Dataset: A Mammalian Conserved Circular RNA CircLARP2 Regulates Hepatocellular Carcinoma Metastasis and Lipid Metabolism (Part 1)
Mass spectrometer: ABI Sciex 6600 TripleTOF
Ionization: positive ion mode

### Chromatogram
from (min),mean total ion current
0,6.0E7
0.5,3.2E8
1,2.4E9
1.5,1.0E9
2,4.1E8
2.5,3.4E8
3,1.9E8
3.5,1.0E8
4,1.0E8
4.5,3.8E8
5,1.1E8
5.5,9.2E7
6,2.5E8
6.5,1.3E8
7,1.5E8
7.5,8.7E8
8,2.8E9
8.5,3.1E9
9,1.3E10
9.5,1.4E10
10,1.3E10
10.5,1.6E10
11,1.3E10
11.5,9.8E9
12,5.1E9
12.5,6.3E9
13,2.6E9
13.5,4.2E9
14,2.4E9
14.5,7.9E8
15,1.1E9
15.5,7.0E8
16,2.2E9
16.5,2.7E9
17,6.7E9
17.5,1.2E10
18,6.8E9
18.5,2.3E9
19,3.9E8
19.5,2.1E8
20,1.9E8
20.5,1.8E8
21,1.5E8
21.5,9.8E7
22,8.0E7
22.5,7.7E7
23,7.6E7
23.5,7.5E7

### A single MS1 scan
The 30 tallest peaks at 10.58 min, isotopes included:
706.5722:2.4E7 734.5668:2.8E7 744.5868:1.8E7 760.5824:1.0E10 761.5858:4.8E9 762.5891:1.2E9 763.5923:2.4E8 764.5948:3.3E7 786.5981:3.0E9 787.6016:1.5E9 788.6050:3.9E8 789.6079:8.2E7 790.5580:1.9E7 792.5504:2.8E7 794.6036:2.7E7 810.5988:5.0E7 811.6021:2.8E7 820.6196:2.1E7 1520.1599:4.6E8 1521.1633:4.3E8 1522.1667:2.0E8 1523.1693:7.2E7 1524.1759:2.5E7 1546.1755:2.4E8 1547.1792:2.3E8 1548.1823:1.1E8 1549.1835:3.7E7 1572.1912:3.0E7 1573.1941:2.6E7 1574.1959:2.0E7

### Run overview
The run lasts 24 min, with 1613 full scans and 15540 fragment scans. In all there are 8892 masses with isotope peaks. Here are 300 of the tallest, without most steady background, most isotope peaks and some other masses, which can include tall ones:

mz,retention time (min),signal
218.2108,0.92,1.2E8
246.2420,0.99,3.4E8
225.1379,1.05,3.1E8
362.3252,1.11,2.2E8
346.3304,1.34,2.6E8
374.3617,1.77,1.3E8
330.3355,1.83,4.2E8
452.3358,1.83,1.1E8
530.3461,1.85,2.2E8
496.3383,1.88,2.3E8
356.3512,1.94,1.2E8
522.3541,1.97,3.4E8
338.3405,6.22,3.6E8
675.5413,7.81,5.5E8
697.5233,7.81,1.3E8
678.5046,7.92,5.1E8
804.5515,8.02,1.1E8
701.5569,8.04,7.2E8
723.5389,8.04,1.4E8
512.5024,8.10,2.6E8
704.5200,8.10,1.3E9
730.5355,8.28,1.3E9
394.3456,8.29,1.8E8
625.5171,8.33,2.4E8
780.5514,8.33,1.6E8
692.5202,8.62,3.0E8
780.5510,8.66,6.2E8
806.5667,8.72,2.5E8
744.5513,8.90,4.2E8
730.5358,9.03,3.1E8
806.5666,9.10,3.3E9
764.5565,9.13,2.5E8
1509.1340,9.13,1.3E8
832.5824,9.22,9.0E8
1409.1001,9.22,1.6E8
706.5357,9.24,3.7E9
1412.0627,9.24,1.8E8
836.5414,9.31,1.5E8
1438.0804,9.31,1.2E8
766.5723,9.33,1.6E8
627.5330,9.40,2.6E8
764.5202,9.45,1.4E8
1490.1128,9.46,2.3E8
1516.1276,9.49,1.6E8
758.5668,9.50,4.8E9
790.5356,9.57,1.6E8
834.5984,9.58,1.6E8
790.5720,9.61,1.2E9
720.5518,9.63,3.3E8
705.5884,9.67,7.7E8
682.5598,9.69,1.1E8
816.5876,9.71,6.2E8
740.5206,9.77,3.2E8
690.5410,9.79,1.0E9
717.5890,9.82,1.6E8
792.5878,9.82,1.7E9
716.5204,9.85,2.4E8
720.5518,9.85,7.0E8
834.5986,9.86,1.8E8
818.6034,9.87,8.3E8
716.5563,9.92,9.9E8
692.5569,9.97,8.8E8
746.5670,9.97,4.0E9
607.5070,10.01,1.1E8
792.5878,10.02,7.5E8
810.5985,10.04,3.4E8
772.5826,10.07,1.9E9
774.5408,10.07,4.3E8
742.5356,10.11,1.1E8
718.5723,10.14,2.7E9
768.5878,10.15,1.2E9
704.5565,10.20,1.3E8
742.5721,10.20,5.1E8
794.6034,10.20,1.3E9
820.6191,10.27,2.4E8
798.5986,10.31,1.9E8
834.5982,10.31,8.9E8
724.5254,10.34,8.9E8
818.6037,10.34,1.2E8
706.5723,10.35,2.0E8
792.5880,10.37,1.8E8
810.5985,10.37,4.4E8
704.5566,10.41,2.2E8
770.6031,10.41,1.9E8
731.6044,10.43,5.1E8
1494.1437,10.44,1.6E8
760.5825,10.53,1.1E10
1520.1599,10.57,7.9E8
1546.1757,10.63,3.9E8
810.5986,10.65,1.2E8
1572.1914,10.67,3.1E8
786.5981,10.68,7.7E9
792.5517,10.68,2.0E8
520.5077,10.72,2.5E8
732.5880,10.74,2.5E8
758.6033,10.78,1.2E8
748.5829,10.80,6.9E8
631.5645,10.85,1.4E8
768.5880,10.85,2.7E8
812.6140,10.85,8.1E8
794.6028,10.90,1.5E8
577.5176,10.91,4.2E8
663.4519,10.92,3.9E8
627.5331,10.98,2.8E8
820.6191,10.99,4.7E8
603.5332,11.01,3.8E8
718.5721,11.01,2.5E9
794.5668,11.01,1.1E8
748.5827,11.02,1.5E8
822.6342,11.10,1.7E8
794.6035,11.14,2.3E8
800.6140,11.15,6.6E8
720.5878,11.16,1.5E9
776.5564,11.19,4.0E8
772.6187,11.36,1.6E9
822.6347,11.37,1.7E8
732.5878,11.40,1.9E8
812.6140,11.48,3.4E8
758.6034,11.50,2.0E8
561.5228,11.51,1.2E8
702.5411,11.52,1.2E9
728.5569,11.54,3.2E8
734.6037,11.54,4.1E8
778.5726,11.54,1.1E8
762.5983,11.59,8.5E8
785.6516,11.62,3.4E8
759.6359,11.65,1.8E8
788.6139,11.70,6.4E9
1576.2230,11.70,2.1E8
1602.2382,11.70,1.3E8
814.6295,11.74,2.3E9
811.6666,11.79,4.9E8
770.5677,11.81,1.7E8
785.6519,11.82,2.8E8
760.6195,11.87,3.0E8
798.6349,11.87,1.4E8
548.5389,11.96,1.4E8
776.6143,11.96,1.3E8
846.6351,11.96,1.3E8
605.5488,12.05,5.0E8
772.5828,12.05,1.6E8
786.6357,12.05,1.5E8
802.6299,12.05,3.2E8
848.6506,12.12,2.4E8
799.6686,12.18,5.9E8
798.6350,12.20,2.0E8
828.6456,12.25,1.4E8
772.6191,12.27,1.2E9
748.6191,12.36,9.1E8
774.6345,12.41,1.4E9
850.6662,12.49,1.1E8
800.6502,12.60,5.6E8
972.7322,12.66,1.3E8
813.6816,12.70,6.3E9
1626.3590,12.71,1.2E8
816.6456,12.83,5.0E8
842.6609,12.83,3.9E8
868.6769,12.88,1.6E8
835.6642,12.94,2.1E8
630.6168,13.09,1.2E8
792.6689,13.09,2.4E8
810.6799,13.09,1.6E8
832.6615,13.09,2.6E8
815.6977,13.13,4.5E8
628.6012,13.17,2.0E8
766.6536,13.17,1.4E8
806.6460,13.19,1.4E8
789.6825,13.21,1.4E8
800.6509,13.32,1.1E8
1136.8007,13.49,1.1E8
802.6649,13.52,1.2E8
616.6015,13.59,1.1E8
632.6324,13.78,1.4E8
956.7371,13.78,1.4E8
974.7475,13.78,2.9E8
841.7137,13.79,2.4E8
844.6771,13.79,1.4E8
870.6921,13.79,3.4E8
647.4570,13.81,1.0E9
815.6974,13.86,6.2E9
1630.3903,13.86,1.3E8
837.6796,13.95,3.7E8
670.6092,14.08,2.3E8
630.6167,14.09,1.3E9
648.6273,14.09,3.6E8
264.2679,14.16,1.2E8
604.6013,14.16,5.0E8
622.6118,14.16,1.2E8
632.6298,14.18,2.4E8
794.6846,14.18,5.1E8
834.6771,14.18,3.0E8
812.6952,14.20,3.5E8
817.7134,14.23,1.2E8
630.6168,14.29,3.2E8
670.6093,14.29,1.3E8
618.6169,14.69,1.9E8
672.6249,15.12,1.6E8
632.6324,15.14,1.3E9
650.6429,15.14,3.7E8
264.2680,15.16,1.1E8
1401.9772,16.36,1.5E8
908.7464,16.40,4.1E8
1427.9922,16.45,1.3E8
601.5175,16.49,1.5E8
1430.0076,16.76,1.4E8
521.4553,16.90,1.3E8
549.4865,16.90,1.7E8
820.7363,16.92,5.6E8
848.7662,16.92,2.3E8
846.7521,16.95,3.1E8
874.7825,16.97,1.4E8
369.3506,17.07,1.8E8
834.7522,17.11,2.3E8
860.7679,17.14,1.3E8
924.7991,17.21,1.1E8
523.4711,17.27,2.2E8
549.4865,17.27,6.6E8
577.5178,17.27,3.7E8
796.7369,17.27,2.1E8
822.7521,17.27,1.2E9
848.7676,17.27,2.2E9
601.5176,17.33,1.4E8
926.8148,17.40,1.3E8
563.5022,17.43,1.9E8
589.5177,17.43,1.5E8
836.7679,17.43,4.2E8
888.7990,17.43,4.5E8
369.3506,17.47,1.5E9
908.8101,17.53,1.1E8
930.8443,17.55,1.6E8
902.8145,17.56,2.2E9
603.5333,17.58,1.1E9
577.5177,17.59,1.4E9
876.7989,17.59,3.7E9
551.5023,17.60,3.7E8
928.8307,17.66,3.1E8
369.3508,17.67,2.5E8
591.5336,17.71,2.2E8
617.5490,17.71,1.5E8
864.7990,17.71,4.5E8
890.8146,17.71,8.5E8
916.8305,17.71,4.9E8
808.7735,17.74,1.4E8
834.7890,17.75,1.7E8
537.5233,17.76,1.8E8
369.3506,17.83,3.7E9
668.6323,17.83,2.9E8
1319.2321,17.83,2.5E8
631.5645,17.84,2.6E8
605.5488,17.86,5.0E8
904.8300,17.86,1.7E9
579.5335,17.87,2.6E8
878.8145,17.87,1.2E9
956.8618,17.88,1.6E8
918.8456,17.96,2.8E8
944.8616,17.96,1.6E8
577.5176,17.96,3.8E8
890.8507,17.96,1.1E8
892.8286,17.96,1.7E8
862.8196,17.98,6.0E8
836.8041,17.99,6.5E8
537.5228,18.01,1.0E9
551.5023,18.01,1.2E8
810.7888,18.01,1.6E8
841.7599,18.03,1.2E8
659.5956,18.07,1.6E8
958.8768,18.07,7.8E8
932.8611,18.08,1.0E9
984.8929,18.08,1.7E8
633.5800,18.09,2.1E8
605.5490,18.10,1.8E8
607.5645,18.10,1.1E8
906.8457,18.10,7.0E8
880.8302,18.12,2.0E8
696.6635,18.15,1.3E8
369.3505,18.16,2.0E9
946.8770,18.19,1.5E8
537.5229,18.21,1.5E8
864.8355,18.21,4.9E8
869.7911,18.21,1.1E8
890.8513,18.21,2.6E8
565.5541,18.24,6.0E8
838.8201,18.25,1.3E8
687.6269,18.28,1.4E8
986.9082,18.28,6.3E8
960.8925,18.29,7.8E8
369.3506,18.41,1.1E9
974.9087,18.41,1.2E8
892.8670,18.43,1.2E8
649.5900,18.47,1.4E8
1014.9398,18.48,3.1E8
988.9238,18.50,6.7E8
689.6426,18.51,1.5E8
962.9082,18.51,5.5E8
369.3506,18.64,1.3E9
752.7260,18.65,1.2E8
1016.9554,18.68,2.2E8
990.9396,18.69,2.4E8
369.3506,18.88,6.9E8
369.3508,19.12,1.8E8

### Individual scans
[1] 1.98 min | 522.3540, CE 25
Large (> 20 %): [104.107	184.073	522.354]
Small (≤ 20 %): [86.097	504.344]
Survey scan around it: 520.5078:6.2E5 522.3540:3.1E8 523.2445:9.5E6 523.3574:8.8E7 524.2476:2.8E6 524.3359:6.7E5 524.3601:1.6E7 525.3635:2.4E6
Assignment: Fragments are those of a lysophosphatidylcholine. Mass fits LPC 18:1, C26H52NO7P, as [M+H]+.
Peak assignments: 86.097 C5H12N+ | 104.107 C5H14NO+ | 184.073 C5H15NO4P+ | 504.344 C26H51NO6P+ loss of H2O | 522.354 precursor

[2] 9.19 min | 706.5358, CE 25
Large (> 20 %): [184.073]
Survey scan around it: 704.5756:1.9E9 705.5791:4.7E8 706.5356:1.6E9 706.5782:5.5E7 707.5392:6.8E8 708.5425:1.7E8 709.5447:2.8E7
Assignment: Lipid PC 30:0 (C38H76NO8P, [M+H]+); chains and positions are not fixed.
Peak assignments: 184.073 C5H15NO4P+

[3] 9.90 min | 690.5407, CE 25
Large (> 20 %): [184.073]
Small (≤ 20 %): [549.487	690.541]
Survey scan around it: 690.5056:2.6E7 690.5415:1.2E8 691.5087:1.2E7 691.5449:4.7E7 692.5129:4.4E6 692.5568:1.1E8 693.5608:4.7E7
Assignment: Level 3: PC O-30:1 | C38H76NO7P | [M+H]+. Sum composition; the individual chains are not resolved.
Peak assignments: 184.073 C5H15NO4P+ | 549.487 C35H65O4+ | 690.541 precursor

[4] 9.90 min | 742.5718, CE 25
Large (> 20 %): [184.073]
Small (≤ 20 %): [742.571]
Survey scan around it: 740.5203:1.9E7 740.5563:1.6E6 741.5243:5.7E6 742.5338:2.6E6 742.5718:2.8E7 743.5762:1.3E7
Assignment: [M+H]+ of PC O-34:3, C42H80NO7P (rule-based lipid annotation).
Peak assignments: 184.073 C5H15NO4P+ | 742.571 precursor

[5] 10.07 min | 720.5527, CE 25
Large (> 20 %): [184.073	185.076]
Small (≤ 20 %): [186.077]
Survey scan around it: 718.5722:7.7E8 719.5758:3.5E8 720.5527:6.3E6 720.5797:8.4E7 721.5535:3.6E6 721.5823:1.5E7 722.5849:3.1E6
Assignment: Lipid PC 31:0 (C39H78NO8P, [M+H]+); chains and positions are not fixed.
Peak assignments: 184.073 C5H15NO4P+

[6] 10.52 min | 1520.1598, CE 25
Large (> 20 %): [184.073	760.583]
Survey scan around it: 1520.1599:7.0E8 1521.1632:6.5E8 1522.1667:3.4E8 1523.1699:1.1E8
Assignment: Probably PC 34:1, C42H82NO8P, as [2M+H]+. Another ion of the same compound would help confirm this.
Peak assignments: 184.073 C5H15NO4P+

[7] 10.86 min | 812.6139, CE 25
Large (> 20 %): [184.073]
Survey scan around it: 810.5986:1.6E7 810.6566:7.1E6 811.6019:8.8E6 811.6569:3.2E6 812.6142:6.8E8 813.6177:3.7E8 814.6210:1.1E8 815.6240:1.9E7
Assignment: Lipid PC 38:3 (C46H86NO8P, [M+H]+); chains and positions are not fixed.
Peak assignments: 184.073 C5H15NO4P+

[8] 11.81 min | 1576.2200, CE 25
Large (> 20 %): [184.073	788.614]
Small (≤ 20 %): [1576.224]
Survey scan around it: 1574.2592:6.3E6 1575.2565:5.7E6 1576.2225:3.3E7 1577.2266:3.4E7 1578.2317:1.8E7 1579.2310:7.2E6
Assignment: Lipid PC 36:1 (C44H86NO8P, [2M+H]+); chains and positions are not fixed. Another ion of the same compound would help confirm this.
Peak assignments: 184.073 C5H15NO4P+ | 1576.224 precursor

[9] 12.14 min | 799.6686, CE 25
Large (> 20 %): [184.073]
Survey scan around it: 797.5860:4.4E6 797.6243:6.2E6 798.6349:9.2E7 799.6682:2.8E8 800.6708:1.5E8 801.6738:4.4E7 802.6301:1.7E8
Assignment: Lipid SM 41:2;O2 (C46H91N2O6P, [M+H]+); chains and positions are not fixed.
Peak assignments: 184.073 C5H15NO4P+

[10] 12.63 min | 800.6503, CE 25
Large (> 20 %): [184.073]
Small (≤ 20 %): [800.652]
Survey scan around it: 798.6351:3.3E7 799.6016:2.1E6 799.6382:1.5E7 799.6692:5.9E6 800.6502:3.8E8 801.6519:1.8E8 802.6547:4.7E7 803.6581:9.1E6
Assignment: Probably PC O-38:2, C46H90NO7P, as [M+H]+.
Peak assignments: 184.073 C5H15NO4P+ | 800.652 precursor

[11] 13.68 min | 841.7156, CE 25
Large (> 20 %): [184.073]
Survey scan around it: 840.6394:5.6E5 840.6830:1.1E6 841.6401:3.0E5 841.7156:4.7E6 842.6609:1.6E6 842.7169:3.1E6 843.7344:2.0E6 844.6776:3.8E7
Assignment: Lipid SM 44:2;O2 (C49H97N2O6P, [M+H]+); chains and positions are not fixed.
Peak assignments: 184.073 C5H15NO4P+

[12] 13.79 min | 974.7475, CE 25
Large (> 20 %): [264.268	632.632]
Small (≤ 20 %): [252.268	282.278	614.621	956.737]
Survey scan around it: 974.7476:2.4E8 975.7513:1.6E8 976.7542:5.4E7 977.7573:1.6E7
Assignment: C54H103NO13, seen as [M+H]+: Hex2Cer 18:1;O2/24:0. Compound class: dihexosylceramide.
Peak assignments: 252.268 C17H34N+ | 264.268 C18H34N+ | 282.278 C18H36NO+ | 632.632 C42H82NO2+ | 956.737 C54H102NO12+ loss of H2O

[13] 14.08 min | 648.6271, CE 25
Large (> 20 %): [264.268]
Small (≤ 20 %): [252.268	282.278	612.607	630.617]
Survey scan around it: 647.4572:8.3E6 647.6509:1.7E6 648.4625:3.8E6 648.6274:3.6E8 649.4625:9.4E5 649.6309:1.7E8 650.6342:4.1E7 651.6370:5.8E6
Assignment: Lipid: Cer 18:1;O2/24:1 (C42H81NO3, [M+H]+).
Peak assignments: 252.268 C17H34N+ | 264.268 C18H34N+ | 282.278 C18H36NO+ | 612.607 C42H78NO+ loss of 2 H2O | 630.617 C42H80NO2+ loss of H2O

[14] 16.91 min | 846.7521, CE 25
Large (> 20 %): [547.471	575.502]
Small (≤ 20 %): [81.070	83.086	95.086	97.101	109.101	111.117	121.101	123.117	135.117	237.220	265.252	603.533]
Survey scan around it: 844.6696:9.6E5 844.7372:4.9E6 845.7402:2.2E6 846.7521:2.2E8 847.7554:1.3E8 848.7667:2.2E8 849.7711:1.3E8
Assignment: triacylglycerol; TG 50:3; C53H96O6; [M+NH4]+.
Peak assignments: 81.070 C6H9+ | 83.086 C6H11+ | 95.086 C7H11+ | 97.101 C7H13+ | 109.101 C8H13+ | 111.117 C8H15+ | 121.101 C9H13+ | 123.117 C9H15+ | 135.117 C10H15+ | 237.220 C16H29O+ | 265.252 C18H33O+ | 547.471 C35H63O4+ | 575.502 C37H67O4+ | 603.533 C39H71O4+

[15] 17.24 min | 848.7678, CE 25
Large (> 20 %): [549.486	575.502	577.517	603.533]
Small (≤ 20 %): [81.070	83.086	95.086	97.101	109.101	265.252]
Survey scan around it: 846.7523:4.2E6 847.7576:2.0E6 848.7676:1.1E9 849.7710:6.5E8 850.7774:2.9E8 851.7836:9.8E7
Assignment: triacylglycerol; TG 50:2; C53H98O6; [M+NH4]+. Sum composition; the individual chains are not resolved.
Peak assignments: 81.070 C6H9+ | 83.086 C6H11+ | 95.086 C7H11+ | 97.101 C7H13+ | 109.101 C8H13+ | 265.252 C18H33O+ | 549.486 C35H65O4+ | 575.502 C37H67O4+ | 577.517 C37H69O4+ | 603.533 C39H71O4+

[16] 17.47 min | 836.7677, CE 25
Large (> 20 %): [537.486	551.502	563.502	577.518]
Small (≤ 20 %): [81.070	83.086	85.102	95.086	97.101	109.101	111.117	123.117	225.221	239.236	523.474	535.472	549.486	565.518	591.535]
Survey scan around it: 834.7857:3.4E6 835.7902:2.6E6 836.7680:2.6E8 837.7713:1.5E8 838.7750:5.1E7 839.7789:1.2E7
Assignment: triacylglycerol; TG 49:1; C52H98O6; [M+NH4]+.
Peak assignments: 81.070 C6H9+ | 83.086 C6H11+ | 85.102 C6H13+ | 95.086 C7H11+ | 97.101 C7H13+ | 109.101 C8H13+ | 111.117 C8H15+ | 123.117 C9H15+ | 225.221 C15H29O+ | 523.474 C33H63O4+ | 535.472 C34H63O4+ | 549.486 C35H65O4+ | 551.502 C35H67O4+ | 563.502 C36H67O4+ | 565.518 C36H69O4+ | 577.518 C37H69O4+ | 591.535 C38H71O4+

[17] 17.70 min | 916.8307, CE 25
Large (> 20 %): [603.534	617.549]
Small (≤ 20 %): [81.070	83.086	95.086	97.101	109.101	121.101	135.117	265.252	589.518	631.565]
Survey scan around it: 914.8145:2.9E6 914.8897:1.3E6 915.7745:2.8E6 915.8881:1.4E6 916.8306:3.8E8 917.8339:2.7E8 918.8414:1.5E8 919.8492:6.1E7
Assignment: [M+NH4]+ of TG 55:3, C58H106O6 (rule-based lipid annotation).
Peak assignments: 81.070 C6H9+ | 83.086 C6H11+ | 95.086 C7H11+ | 97.101 C7H13+ | 109.101 C8H13+ | 121.101 C9H13+ | 135.117 C10H15+ | 265.252 C18H33O+ | 589.518 C38H69O4+ | 603.534 C39H71O4+ | 617.549 C40H73O4+ | 631.565 C41H75O4+

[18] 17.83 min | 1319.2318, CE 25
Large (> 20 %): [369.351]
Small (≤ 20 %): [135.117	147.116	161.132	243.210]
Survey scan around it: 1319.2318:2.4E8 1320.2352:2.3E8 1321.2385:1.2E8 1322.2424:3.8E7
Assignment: A weak lead: CE 18:1, C45H78O2, [2M+NH4]+. Another ion of the same compound would help confirm this.
Peak assignments: 135.117 C10H15+ | 147.116 C11H15+ | 161.132 C12H17+ | 243.210 C18H27+ | 369.351 C27H45+

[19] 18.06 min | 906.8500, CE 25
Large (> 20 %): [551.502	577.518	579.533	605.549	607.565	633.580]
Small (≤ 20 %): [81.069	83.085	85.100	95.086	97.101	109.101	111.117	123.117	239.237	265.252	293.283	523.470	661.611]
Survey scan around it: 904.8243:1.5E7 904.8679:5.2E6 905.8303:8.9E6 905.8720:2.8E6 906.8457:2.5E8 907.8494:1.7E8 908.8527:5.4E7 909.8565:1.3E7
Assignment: Level 3: TG 54:1 | C57H108O6 | [M+NH4]+.
Peak assignments: 81.069 C6H9+ | 83.085 C6H11+ | 85.100 C6H13+ | 95.086 C7H11+ | 97.101 C7H13+ | 109.101 C8H13+ | 111.117 C8H15+ | 123.117 C9H15+ | 239.237 C16H31O+ | 265.252 C18H33O+ | 293.283 C20H37O+ | 551.502 C35H67O4+ | 577.518 C37H69O4+ | 579.533 C37H71O4+ | 605.549 C39H73O4+ | 607.565 C39H75O4+ | 633.580 C41H77O4+

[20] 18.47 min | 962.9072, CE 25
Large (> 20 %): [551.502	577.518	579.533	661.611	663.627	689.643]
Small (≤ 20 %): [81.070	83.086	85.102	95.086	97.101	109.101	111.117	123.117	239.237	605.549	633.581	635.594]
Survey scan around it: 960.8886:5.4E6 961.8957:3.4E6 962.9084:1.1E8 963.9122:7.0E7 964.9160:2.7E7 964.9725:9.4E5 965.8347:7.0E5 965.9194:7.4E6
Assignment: Lipid: TG 58:1 (C61H116O6, [M+NH4]+).
Peak assignments: 81.070 C6H9+ | 83.086 C6H11+ | 85.102 C6H13+ | 95.086 C7H11+ | 97.101 C7H13+ | 109.101 C8H13+ | 111.117 C8H15+ | 123.117 C9H15+ | 239.237 C16H31O+ | 551.502 C35H67O4+ | 577.518 C37H69O4+ | 579.533 C37H71O4+ | 605.549 C39H73O4+ | 633.581 C41H77O4+ | 661.611 C43H81O4+ | 663.627 C43H83O4+ | 689.643 C45H85O4+

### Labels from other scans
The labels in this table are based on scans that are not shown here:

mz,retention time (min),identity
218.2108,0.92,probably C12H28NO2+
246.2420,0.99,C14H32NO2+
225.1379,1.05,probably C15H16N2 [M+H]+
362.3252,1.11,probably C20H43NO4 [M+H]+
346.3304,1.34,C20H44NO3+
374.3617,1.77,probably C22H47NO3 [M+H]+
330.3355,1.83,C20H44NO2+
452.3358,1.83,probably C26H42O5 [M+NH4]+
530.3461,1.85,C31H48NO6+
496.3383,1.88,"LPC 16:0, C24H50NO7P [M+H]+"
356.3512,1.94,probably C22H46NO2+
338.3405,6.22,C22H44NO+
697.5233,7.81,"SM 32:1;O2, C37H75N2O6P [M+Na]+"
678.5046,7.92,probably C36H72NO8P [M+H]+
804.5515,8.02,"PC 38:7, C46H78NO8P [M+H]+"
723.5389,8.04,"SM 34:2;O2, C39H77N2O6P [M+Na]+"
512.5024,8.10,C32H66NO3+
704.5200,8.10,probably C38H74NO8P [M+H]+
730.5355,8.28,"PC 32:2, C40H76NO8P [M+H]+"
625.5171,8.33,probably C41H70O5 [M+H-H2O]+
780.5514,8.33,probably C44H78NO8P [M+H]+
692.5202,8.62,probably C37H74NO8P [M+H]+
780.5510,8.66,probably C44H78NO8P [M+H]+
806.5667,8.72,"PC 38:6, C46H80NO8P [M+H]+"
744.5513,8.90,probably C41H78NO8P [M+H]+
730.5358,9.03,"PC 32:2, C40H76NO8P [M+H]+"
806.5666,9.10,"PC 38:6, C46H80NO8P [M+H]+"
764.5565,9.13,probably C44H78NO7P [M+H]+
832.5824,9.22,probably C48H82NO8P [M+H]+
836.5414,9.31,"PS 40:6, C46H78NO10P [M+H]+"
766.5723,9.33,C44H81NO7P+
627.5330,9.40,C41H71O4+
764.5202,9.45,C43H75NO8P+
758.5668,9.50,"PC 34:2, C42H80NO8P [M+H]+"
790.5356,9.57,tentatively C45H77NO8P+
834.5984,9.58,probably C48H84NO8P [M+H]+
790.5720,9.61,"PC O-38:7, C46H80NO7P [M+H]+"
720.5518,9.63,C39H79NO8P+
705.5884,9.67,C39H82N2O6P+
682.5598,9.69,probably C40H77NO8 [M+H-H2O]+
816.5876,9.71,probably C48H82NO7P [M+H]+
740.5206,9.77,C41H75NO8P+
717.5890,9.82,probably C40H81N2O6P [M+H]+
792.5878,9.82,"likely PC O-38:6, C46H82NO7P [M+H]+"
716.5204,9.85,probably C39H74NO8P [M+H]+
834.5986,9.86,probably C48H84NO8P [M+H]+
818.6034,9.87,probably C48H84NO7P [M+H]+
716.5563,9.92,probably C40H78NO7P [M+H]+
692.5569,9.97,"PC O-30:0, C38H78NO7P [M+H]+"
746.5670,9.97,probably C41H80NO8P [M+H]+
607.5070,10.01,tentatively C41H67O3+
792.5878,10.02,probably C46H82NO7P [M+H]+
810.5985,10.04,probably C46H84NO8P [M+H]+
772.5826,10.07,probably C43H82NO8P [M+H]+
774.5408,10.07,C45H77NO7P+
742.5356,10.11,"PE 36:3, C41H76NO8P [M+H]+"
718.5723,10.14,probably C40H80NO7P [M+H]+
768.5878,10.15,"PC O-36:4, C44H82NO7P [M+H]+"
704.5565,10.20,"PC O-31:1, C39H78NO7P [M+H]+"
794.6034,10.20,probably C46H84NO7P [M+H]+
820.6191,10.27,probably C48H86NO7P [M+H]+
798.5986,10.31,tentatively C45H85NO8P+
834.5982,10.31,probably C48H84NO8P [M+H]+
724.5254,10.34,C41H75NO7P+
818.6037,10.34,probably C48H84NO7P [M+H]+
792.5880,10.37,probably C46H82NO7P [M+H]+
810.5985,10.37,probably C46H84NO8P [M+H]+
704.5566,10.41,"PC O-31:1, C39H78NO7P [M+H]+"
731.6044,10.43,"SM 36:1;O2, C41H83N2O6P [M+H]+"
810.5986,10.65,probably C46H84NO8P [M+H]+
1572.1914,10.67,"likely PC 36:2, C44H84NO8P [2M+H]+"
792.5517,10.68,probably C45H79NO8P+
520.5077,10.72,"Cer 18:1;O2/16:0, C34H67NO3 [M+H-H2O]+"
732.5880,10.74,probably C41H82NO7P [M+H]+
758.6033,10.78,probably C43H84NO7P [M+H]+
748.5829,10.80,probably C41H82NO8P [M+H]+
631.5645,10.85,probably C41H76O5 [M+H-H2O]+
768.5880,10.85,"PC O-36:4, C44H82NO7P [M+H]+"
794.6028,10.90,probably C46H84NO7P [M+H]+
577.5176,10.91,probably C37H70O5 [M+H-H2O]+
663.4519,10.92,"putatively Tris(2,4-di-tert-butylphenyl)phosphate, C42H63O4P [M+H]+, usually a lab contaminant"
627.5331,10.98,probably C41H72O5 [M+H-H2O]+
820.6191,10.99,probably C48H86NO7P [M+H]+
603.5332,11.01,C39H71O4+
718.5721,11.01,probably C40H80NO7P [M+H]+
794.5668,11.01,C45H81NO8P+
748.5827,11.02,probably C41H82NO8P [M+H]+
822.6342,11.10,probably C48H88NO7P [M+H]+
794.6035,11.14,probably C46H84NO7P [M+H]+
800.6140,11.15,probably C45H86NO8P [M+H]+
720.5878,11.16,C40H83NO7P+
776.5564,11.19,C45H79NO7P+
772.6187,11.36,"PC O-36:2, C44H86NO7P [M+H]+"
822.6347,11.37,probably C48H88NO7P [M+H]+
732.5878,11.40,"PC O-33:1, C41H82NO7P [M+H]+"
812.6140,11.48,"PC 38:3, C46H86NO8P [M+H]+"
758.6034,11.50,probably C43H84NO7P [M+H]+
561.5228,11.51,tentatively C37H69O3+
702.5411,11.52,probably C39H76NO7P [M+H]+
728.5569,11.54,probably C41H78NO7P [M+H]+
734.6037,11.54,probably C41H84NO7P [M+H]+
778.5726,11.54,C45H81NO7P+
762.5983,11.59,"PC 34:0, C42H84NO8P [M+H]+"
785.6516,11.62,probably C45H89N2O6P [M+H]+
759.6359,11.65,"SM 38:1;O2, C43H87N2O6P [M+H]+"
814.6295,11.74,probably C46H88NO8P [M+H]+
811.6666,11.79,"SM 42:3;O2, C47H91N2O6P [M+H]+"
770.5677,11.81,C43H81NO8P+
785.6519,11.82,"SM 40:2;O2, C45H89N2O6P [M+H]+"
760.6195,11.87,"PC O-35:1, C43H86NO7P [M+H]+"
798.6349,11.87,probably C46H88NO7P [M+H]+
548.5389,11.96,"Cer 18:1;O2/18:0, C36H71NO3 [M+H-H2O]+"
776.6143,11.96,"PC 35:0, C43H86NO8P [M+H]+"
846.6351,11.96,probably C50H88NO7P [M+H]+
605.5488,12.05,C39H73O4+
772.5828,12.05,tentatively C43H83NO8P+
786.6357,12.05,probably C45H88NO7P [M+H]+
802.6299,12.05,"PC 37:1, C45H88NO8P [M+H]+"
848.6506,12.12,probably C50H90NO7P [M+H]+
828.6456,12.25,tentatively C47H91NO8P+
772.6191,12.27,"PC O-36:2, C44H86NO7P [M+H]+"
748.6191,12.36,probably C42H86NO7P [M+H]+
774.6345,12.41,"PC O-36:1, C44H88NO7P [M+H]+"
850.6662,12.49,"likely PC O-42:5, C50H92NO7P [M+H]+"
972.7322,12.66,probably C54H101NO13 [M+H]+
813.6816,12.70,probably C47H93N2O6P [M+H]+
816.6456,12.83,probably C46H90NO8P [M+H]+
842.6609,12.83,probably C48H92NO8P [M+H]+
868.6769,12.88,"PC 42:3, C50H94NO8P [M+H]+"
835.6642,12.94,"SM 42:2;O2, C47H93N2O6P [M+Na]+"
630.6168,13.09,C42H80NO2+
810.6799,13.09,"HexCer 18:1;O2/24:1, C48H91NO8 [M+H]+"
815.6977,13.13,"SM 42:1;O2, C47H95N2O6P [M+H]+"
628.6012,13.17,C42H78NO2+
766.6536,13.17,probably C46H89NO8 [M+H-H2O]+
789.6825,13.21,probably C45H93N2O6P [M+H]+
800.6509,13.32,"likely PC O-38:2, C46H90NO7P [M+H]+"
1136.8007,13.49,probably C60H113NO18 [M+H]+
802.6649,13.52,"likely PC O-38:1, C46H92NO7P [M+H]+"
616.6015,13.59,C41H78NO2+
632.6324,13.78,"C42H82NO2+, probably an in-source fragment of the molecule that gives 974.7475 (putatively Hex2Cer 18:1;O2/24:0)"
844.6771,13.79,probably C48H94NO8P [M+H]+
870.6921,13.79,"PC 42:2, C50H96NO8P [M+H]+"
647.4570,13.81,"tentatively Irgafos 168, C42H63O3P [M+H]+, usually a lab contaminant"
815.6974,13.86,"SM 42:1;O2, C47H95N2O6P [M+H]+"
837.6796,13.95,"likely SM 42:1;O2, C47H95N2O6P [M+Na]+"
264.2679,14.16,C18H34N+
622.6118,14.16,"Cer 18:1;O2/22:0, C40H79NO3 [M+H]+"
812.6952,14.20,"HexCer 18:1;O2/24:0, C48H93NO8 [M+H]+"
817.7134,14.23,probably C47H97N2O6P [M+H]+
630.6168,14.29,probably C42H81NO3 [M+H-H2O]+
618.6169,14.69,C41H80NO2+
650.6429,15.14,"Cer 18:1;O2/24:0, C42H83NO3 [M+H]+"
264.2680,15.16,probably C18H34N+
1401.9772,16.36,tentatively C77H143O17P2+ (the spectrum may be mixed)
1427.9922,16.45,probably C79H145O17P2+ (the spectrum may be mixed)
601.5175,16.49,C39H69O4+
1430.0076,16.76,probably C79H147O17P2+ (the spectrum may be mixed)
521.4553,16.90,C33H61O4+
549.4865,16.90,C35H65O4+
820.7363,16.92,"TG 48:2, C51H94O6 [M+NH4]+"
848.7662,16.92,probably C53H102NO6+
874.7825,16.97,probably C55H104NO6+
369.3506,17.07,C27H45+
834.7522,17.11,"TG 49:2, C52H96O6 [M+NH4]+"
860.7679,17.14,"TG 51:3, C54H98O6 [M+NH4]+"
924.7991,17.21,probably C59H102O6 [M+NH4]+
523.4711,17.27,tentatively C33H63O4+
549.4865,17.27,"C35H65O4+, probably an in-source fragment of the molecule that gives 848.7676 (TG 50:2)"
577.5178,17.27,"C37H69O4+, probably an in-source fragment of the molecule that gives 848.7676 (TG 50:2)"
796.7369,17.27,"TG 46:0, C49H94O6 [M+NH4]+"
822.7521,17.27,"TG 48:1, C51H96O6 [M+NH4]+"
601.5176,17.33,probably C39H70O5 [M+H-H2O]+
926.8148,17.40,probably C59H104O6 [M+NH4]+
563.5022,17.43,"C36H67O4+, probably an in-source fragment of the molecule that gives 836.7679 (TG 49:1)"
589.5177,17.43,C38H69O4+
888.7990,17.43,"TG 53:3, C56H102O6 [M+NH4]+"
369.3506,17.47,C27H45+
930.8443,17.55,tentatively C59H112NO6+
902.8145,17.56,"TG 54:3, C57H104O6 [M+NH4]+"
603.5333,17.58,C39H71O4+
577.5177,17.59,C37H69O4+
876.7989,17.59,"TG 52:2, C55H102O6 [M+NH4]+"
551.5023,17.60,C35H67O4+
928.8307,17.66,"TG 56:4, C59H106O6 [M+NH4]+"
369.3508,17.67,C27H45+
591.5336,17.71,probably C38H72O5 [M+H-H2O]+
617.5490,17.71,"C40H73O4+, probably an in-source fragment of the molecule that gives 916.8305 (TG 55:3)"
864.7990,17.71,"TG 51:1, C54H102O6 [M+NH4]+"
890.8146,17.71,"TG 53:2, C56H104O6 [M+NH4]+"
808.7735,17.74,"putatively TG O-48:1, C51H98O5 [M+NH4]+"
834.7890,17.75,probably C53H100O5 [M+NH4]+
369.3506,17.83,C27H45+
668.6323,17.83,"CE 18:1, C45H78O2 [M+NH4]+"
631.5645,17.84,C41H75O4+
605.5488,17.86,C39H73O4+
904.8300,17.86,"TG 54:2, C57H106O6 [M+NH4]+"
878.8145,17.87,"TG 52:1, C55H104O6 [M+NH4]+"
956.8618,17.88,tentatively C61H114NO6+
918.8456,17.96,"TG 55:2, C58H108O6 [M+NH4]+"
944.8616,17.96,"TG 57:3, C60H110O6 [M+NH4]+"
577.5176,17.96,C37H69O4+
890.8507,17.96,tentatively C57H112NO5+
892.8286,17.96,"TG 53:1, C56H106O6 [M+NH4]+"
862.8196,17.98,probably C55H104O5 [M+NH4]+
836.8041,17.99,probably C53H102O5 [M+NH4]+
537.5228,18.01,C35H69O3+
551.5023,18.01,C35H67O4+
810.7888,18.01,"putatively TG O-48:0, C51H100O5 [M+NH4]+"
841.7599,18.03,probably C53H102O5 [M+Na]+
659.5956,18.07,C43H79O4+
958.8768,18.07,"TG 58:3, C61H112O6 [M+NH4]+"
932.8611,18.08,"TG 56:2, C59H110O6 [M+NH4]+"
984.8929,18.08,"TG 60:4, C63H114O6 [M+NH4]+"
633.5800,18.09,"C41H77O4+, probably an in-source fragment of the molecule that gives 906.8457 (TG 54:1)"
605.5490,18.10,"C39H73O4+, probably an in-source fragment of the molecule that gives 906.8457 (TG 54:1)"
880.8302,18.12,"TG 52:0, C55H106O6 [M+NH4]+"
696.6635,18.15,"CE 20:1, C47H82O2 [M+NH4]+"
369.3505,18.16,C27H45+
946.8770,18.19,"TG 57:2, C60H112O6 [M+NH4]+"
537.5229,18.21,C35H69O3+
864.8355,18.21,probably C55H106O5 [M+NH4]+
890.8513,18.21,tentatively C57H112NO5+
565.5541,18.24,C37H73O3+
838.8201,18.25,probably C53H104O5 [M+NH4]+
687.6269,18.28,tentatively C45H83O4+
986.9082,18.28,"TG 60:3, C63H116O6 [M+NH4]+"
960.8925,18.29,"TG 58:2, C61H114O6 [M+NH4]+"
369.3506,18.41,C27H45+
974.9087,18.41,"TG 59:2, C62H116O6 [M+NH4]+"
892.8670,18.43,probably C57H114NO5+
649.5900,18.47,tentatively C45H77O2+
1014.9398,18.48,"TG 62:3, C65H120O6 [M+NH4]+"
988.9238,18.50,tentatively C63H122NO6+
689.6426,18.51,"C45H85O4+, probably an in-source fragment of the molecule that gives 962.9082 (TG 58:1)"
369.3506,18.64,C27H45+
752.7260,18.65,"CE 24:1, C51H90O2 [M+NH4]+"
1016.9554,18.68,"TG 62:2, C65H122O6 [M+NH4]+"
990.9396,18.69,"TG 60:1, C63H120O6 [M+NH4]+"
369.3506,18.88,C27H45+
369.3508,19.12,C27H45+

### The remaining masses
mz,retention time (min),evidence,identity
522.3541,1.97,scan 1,"LPC 18:1, C26H52NO7P [M+H]+"
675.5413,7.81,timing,probably [M+H]+ of the molecule that gives 697.5233 (SM 32:1;O2)
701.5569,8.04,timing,probably [M+H]+ of the molecule that gives 723.5389 (SM 34:2;O2)
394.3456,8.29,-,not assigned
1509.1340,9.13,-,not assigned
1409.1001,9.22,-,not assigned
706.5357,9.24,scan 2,"PC 30:0, C38H76NO8P [M+H]+"
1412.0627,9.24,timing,probably [2M+H]+ of the molecule that gives 706.5357 (PC 30:0)
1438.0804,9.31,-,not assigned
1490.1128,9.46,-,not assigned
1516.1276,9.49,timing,probably [2M+H]+ of the molecule that gives 758.5668 (PC 34:2)
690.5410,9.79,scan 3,"PC O-30:1, C38H76NO7P [M+H]+"
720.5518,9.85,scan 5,"PC 31:0, C39H78NO8P [M+H]+"
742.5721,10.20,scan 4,"PC O-34:3, C42H80NO7P [M+H]+"
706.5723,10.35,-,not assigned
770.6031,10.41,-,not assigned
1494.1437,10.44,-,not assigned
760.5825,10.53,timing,probably [M+H]+ of the molecule that gives 1520.1599 (likely PC 34:1)
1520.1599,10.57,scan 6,"likely PC 34:1, C42H82NO8P [2M+H]+"
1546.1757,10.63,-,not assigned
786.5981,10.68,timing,probably [M+H]+ of the molecule that gives 1572.1914 (likely PC 36:2)
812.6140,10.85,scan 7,"PC 38:3, C46H86NO8P [M+H]+"
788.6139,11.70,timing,probably [M+H]+ of the molecule that gives 1576.2230 (likely PC 36:1)
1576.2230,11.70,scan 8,"likely PC 36:1, C44H86NO8P [2M+H]+"
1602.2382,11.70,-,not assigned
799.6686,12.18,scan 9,"SM 41:2;O2, C46H91N2O6P [M+H]+"
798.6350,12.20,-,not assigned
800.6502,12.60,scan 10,"likely PC O-38:2, C46H90NO7P [M+H]+"
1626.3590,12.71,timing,probably [2M+H]+ of the molecule that gives 813.6816 (C47H93N2O6P)
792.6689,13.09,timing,probably [M+H-H2O]+ of the molecule that gives 810.6799 (HexCer 18:1;O2/24:1)
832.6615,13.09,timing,probably [M+Na]+ of the molecule that gives 810.6799 (HexCer 18:1;O2/24:1)
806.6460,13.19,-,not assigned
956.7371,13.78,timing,probably [M+H-H2O]+ of the molecule that gives 974.7475 (putatively Hex2Cer 18:1;O2/24:0)
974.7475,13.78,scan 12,"putatively Hex2Cer 18:1;O2/24:0, C54H103NO13 [M+H]+"
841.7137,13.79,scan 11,"SM 44:2;O2, C49H97N2O6P [M+H]+"
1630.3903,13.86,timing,probably [2M+H]+ of the molecule that gives 815.6974 (SM 42:1;O2)
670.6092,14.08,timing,probably [M+Na]+ of the molecule that gives 648.6273 (Cer 18:1;O2/24:1)
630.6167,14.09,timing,probably [M+H-H2O]+ of the molecule that gives 648.6273 (Cer 18:1;O2/24:1)
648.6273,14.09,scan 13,"Cer 18:1;O2/24:1, C42H81NO3 [M+H]+"
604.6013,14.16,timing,probably [M+H-H2O]+ of the molecule that gives 622.6118 (Cer 18:1;O2/22:0)
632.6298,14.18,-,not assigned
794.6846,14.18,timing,probably [M+H-H2O]+ of the molecule that gives 812.6952 (HexCer 18:1;O2/24:0)
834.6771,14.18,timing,probably [M+Na]+ of the molecule that gives 812.6952 (HexCer 18:1;O2/24:0)
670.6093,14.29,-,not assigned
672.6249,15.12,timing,probably [M+Na]+ of the molecule that gives 650.6429 (Cer 18:1;O2/24:0)
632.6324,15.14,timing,probably [M+H-H2O]+ of the molecule that gives 650.6429 (Cer 18:1;O2/24:0)
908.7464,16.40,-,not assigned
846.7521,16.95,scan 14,"TG 50:3, C53H96O6 [M+NH4]+"
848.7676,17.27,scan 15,"TG 50:2, C53H98O6 [M+NH4]+"
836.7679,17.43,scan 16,"TG 49:1, C52H98O6 [M+NH4]+"
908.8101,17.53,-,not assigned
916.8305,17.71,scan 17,"TG 55:3, C58H106O6 [M+NH4]+"
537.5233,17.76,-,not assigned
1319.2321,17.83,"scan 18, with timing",probably [2M+NH4]+ of the molecule that gives 668.6323 (CE 18:1)
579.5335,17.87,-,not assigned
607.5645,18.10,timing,probably an in-source fragment of the molecule that gives 906.8457 (TG 54:1)
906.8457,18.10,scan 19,"TG 54:1, C57H108O6 [M+NH4]+"
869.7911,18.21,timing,probably [M+Na]+ of the molecule that gives 864.8355 (C55H106O5)
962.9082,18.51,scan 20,"TG 58:1, C61H116O6 [M+NH4]+"

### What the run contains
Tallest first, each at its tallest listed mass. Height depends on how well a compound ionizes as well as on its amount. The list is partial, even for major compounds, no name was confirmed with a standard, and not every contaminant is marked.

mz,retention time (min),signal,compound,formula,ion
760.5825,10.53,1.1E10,likely PC 34:1,C42H82NO8P,probably [M+H]+
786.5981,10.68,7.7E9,likely PC 36:2,C44H84NO8P,probably [M+H]+
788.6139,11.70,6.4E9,likely PC 36:1,C44H86NO8P,probably [M+H]+
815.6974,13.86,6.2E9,SM 42:1;O2,C47H95N2O6P,[M+H]+
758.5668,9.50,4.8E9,PC 34:2,C42H80NO8P,[M+H]+
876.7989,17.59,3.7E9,TG 52:2,C55H102O6,[M+NH4]+
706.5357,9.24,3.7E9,PC 30:0,C38H76NO8P,[M+H]+
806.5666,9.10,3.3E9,PC 38:6,C46H80NO8P,[M+H]+
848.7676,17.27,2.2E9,TG 50:2,C53H98O6,[M+NH4]+
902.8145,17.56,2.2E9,TG 54:3,C57H104O6,[M+NH4]+
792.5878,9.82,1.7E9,likely PC O-38:6,C46H82NO7P,[M+H]+
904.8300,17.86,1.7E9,TG 54:2,C57H106O6,[M+NH4]+
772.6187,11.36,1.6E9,PC O-36:2,C44H86NO7P,[M+H]+
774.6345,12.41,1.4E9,PC O-36:1,C44H88NO7P,[M+H]+
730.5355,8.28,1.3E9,PC 32:2,C40H76NO8P,[M+H]+
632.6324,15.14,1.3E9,Cer 18:1;O2/24:0,C42H83NO3,probably [M+H-H2O]+
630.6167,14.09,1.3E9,Cer 18:1;O2/24:1,C42H81NO3,probably [M+H-H2O]+
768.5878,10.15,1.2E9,PC O-36:4,C44H82NO7P,[M+H]+
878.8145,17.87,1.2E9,TG 52:1,C55H104O6,[M+NH4]+
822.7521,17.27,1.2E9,TG 48:1,C51H96O6,[M+NH4]+
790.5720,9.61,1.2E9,PC O-38:7,C46H80NO7P,[M+H]+
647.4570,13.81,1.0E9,"tentatively Irgafos 168, usually a lab contaminant",C42H63O3P,[M+H]+
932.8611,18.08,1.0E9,TG 56:2,C59H110O6,[M+NH4]+
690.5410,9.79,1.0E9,PC O-30:1,C38H76NO7P,[M+H]+
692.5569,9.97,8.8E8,PC O-30:0,C38H78NO7P,[M+H]+
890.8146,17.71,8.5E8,TG 53:2,C56H104O6,[M+NH4]+
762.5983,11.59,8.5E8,PC 34:0,C42H84NO8P,[M+H]+
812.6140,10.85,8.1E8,PC 38:3,C46H86NO8P,[M+H]+
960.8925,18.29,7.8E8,TG 58:2,C61H114O6,[M+NH4]+
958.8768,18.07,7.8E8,TG 58:3,C61H112O6,[M+NH4]+
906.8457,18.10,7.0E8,TG 54:1,C57H108O6,[M+NH4]+
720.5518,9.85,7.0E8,PC 31:0,C39H78NO8P,[M+H]+
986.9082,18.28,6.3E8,TG 60:3,C63H116O6,[M+NH4]+
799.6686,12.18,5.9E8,SM 41:2;O2,C46H91N2O6P,[M+H]+
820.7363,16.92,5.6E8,TG 48:2,C51H94O6,[M+NH4]+
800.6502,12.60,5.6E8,likely PC O-38:2,C46H90NO7P,[M+H]+
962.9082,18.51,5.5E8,TG 58:1,C61H116O6,[M+NH4]+
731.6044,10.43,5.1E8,SM 36:1;O2,C41H83N2O6P,[M+H]+
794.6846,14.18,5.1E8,HexCer 18:1;O2/24:0,C48H93NO8,probably [M+H-H2O]+
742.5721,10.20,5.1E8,PC O-34:3,C42H80NO7P,[M+H]+
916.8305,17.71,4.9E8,TG 55:3,C58H106O6,[M+NH4]+
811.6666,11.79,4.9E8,SM 42:3;O2,C47H91N2O6P,[M+H]+
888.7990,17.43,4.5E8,TG 53:3,C56H102O6,[M+NH4]+
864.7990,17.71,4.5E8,TG 51:1,C54H102O6,[M+NH4]+
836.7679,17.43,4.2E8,TG 49:1,C52H98O6,[M+NH4]+
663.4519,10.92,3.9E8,"putatively Tris(2,4-di-tert-butylphenyl)phosphate, usually a lab contaminant",C42H63O4P,[M+H]+
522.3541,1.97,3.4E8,LPC 18:1,C26H52NO7P,[M+H]+
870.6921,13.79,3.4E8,PC 42:2,C50H96NO8P,[M+H]+
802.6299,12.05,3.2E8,PC 37:1,C45H88NO8P,[M+H]+
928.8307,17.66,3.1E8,TG 56:4,C59H106O6,[M+NH4]+
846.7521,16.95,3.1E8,TG 50:3,C53H96O6,[M+NH4]+
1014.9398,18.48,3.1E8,TG 62:3,C65H120O6,[M+NH4]+
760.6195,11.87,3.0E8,PC O-35:1,C43H86NO7P,[M+H]+
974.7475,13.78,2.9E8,putatively Hex2Cer 18:1;O2/24:0,C54H103NO13,[M+H]+
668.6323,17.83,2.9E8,CE 18:1,C45H78O2,[M+NH4]+
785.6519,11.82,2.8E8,SM 40:2;O2,C45H89N2O6P,[M+H]+
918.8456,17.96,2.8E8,TG 55:2,C58H108O6,[M+NH4]+
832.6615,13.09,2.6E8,HexCer 18:1;O2/24:1,C48H91NO8,probably [M+Na]+
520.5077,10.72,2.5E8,Cer 18:1;O2/16:0,C34H67NO3,[M+H-H2O]+
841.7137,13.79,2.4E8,SM 44:2;O2,C49H97N2O6P,[M+H]+
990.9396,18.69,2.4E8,TG 60:1,C63H120O6,[M+NH4]+
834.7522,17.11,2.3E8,TG 49:2,C52H96O6,[M+NH4]+
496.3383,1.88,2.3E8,LPC 16:0,C24H50NO7P,[M+H]+
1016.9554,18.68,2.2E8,TG 62:2,C65H122O6,[M+NH4]+
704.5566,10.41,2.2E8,PC O-31:1,C39H78NO7P,[M+H]+
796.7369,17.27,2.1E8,TG 46:0,C49H94O6,[M+NH4]+
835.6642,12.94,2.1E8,SM 42:2;O2,C47H93N2O6P,[M+Na]+
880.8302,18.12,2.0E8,TG 52:0,C55H106O6,[M+NH4]+
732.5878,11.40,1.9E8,PC O-33:1,C41H82NO7P,[M+H]+